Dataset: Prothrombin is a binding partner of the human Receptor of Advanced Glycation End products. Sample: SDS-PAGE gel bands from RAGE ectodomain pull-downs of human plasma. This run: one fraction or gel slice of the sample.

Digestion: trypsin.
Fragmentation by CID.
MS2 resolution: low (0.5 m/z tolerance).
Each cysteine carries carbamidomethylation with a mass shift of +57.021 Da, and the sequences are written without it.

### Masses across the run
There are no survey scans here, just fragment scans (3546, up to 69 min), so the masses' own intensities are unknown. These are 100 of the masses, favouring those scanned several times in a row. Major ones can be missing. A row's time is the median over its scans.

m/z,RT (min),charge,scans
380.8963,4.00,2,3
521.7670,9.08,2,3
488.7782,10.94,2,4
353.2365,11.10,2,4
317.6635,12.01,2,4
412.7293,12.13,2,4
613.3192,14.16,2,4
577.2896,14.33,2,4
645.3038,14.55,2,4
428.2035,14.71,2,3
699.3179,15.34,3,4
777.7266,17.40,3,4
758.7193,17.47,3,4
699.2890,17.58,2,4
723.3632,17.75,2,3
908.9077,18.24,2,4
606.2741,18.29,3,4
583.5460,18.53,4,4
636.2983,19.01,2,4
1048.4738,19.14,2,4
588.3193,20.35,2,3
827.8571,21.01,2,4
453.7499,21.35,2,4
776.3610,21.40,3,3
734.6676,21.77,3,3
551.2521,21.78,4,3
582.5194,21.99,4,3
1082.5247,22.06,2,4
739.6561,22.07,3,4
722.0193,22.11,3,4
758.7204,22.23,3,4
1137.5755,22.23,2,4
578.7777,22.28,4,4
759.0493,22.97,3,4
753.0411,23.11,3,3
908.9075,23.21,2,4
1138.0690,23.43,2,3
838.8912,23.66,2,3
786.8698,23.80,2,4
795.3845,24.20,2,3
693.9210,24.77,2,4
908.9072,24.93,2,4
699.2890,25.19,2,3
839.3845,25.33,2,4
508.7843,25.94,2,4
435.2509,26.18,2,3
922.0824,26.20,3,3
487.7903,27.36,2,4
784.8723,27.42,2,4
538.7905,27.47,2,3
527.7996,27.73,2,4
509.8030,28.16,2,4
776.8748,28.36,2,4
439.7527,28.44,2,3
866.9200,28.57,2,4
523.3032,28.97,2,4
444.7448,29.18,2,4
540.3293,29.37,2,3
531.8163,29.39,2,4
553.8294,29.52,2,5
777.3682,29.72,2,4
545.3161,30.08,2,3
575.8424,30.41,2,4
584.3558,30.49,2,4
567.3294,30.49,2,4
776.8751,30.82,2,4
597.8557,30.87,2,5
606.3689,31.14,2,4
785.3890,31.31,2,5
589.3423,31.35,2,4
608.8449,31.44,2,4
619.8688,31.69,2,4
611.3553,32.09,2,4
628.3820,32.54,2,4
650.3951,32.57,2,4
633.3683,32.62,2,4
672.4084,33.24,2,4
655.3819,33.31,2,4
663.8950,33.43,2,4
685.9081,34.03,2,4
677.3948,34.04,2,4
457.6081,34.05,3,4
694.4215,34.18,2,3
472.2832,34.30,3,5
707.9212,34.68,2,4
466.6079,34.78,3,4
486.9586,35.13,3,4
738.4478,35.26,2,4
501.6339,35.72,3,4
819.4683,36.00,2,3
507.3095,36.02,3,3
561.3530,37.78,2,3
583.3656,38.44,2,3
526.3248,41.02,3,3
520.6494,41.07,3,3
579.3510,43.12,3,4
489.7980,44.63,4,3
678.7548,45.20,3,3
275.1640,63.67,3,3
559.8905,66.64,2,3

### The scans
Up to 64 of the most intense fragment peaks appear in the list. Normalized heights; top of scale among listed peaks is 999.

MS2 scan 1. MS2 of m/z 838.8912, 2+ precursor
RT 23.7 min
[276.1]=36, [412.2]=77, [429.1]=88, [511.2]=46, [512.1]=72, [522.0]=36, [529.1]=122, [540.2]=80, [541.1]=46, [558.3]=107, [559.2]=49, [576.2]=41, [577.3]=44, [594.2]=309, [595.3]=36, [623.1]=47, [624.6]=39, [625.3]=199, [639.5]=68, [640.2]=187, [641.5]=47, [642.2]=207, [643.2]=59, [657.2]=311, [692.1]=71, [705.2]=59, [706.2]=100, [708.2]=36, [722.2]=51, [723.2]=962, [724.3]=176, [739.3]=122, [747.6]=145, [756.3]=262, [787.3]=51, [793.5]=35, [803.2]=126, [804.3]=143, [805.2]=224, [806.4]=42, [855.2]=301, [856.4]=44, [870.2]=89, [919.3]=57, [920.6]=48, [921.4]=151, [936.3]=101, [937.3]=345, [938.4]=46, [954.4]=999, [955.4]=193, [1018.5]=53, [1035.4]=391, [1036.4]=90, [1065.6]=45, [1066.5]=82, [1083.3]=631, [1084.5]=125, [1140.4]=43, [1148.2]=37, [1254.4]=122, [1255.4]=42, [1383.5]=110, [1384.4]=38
Proposed peptide: LGEDNINVVEGNEQF (prob. 99%)
From: Serine protease 1 (PRSS1, P00760, Bos taurus), a common contaminant
Labelled peaks: y5 at 594.2, y6 at 723.2, y8 at 921.4, y9 at 1035.4, b5 at 529.1, b6 at 642.2, b7 at 756.3, b8 at 855.2, b9 at 954.4, b10 at 1083.3, b11 at 1140.4, b12 at 1254.4, b13 at 1383.5, y2-H2O at 276.1, y5-H2O at 576.2, y6-H2O at 705.2, y6-NH3 at 706.2, y7-H2O at 804.3, y7-NH3 at 805.2, b5-H2O at 511.2, b5-NH3 at 512.1, b6-NH3 at 625.3, b7-NH3 at 739.3, b9-H2O at 936.3, b9-NH3 at 937.3, y5 isotope at 595.3, b6 isotope at 643.2, y6 isotope at 724.3, y7-NH3 isotope at 806.4, b8 isotope at 856.4, b9-NH3 isotope at 938.4, b9 isotope at 955.4, y9 isotope at 1036.4, b10 isotope at 1084.5, b12 isotope at 1255.4, b13 isotope at 1384.4

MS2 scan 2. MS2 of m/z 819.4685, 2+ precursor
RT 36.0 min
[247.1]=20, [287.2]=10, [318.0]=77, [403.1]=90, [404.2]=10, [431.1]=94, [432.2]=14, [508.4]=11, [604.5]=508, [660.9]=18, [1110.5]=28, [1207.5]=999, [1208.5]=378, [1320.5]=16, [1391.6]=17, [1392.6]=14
Proposed peptide: VFAIPPSFASIFLTK (prob. 90%)
From: Immunoglobulin heavy constant mu (IGHM, P01871) (or a close relative)
Labelled peaks: y10 at 1110.5, y11 at 1207.5, y11²⁺ at 604.5, b2 at 247.1, b3 at 318.0, b4 at 431.1, a4 at 403.1, b4 isotope at 432.2, y11 isotope at 1208.5

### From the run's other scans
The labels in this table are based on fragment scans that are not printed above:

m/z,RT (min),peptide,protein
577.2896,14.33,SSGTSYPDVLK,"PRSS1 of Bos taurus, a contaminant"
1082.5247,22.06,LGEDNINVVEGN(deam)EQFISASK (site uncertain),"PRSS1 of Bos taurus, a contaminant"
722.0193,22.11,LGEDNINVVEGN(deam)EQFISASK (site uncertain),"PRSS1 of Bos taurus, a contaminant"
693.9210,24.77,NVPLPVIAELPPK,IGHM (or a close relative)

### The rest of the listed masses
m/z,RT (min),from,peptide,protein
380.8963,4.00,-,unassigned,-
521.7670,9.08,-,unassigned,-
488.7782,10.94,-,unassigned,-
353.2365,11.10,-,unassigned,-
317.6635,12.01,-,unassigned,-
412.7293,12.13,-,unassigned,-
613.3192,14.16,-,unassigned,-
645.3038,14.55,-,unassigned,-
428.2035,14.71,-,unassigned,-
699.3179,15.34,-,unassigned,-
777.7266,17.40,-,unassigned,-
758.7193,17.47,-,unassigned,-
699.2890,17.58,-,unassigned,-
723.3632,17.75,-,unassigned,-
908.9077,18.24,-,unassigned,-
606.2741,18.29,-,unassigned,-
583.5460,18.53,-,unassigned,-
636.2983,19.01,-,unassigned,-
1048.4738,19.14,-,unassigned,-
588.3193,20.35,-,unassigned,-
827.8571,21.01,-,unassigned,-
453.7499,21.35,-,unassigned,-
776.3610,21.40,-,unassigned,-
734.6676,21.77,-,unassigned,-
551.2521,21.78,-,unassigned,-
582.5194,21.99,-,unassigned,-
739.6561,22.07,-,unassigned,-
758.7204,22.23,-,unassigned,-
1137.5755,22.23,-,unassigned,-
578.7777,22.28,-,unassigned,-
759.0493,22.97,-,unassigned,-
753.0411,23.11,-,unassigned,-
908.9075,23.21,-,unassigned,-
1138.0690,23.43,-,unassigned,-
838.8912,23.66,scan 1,LGEDNINVVEGNEQF,"PRSS1 of Bos taurus, a contaminant"
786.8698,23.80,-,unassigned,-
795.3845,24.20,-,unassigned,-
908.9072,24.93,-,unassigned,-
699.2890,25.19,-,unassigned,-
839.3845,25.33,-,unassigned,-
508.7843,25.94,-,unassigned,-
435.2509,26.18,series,"likely an ethoxylated polymer, one of a series with steps of C2H4O",-
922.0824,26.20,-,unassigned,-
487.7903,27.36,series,"likely an ethoxylated polymer, one of a series with steps of C2H4O",-
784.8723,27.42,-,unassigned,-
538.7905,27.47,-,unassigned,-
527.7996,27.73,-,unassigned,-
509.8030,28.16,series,"likely an ethoxylated polymer, one of a series with steps of C2H4O",-
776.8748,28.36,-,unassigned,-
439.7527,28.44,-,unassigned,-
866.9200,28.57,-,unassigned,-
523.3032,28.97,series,"likely an ethoxylated polymer, one of a series with steps of C2H4O",-
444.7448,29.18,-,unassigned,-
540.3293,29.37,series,"likely an ethoxylated polymer, one of a series with steps of C2H4O",-
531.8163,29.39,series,"likely an ethoxylated polymer, one of a series with steps of C2H4O",-
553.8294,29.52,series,"likely an ethoxylated polymer, one of a series with steps of C2H4O",-
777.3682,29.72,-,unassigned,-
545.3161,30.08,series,"likely an ethoxylated polymer, one of a series with steps of C2H4O",-
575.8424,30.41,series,"likely an ethoxylated polymer, one of a series with steps of C2H4O",-
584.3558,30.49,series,"likely an ethoxylated polymer, one of a series with steps of C2H4O",-
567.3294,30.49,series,"likely an ethoxylated polymer, one of a series with steps of C2H4O",-
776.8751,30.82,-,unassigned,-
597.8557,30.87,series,"likely an ethoxylated polymer, one of a series with steps of C2H4O",-
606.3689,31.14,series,"likely an ethoxylated polymer, one of a series with steps of C2H4O",-
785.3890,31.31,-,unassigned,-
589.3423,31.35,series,"likely an ethoxylated polymer, one of a series with steps of C2H4O",-
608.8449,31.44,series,"likely an ethoxylated polymer, one of a series with steps of C2H4O",-
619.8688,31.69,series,"likely an ethoxylated polymer, one of a series with steps of C2H4O",-
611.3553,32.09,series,"likely an ethoxylated polymer, one of a series with steps of C2H4O",-
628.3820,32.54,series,"likely an ethoxylated polymer, one of a series with steps of C2H4O",-
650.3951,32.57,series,"likely an ethoxylated polymer, one of a series with steps of C2H4O",-
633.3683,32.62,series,"likely an ethoxylated polymer, one of a series with steps of C2H4O",-
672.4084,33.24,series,"likely an ethoxylated polymer, one of a series with steps of C2H4O",-
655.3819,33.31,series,"likely an ethoxylated polymer, one of a series with steps of C2H4O",-
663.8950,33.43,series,"likely an ethoxylated polymer, one of a series with steps of C2H4O",-
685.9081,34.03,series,"likely an ethoxylated polymer, one of a series with steps of C2H4O",-
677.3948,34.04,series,"likely an ethoxylated polymer, one of a series with steps of C2H4O",-
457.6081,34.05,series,"likely an ethoxylated polymer, one of a series with steps of C2H4O",-
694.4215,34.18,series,"likely an ethoxylated polymer, one of a series with steps of C2H4O",-
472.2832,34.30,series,"likely an ethoxylated polymer, one of a series with steps of C2H4O",-
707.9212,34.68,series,"likely an ethoxylated polymer, one of a series with steps of C2H4O",-
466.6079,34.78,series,"likely an ethoxylated polymer, one of a series with steps of C2H4O",-
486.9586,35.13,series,"likely an ethoxylated polymer, one of a series with steps of C2H4O",-
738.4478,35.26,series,"likely an ethoxylated polymer, one of a series with steps of C2H4O",-
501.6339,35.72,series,"likely an ethoxylated polymer, one of a series with steps of C2H4O",-
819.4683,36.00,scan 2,VFAIPPSFASIFLTK,IGHM (or a close relative)
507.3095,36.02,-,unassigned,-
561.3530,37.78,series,"likely an ethoxylated polymer, one of a series with steps of C2H4O",-
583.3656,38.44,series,"likely an ethoxylated polymer, one of a series with steps of C2H4O",-
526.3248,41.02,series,"likely an ethoxylated polymer, one of a series with steps of C2H4O",-
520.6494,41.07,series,"likely an ethoxylated polymer, one of a series with steps of C2H4O",-
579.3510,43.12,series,"likely an ethoxylated polymer, one of a series with steps of C2H4O",-
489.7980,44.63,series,"likely an ethoxylated polymer, one of a series with steps of C2H4O",-
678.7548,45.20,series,"likely an ethoxylated polymer, one of a series with steps of C2H4O",-
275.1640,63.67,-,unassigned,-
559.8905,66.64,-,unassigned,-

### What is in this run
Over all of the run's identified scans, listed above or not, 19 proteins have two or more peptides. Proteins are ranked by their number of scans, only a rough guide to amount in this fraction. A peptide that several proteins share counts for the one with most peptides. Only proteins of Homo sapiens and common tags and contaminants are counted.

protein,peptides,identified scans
"Serine protease 1 (PRSS1, P00760, Bos taurus), a common contaminant",45,147
"Albumin (ALB, P02768)",18,38
"Immunoglobulin heavy constant mu (IGHM, P01871)",14,37
"Kininogen-1 (KNG1, P01042)",16,31
"Advanced glycosylation end product-specific receptor (AGER, Q15109)",11,31
"Immunoglobulin heavy constant alpha 1 (IGHA1, P01876)",13,21
Immunoglobulin gamma-1 heavy chain (P0DOX5) (or a close relative),9,21
"Fibrinogen beta chain (FGB, P02675)",11,17
"Vitamin K-dependent protein Z (PROZ, P22891)",4,12
"Coagulation factor IX (F9, P00740)",7,11
"Keratin, type II cytoskeletal 1 (KRT1, P04264), a common contaminant",7,11
"Prothrombin (F2, P00734)",6,10
"C4b-binding protein alpha chain (C4BPA, P04003)",6,9
"Albumin (ALB, P02769, Bos taurus), a common contaminant",5,9
"Keratin, type I cytoskeletal 9 (KRT9, P35527), a common contaminant",5,7
"Immunoglobulin heavy constant gamma 4 (IGHG4, P01861) (or a close relative)",3,6
"Chymotrypsinogen A (P00766, Bos taurus), a common contaminant",3,6
"Coagulation factor X (F10, P00742)",3,4
Immunoglobulin alpha-2 heavy chain (P0DOX2) (or a close relative),2,4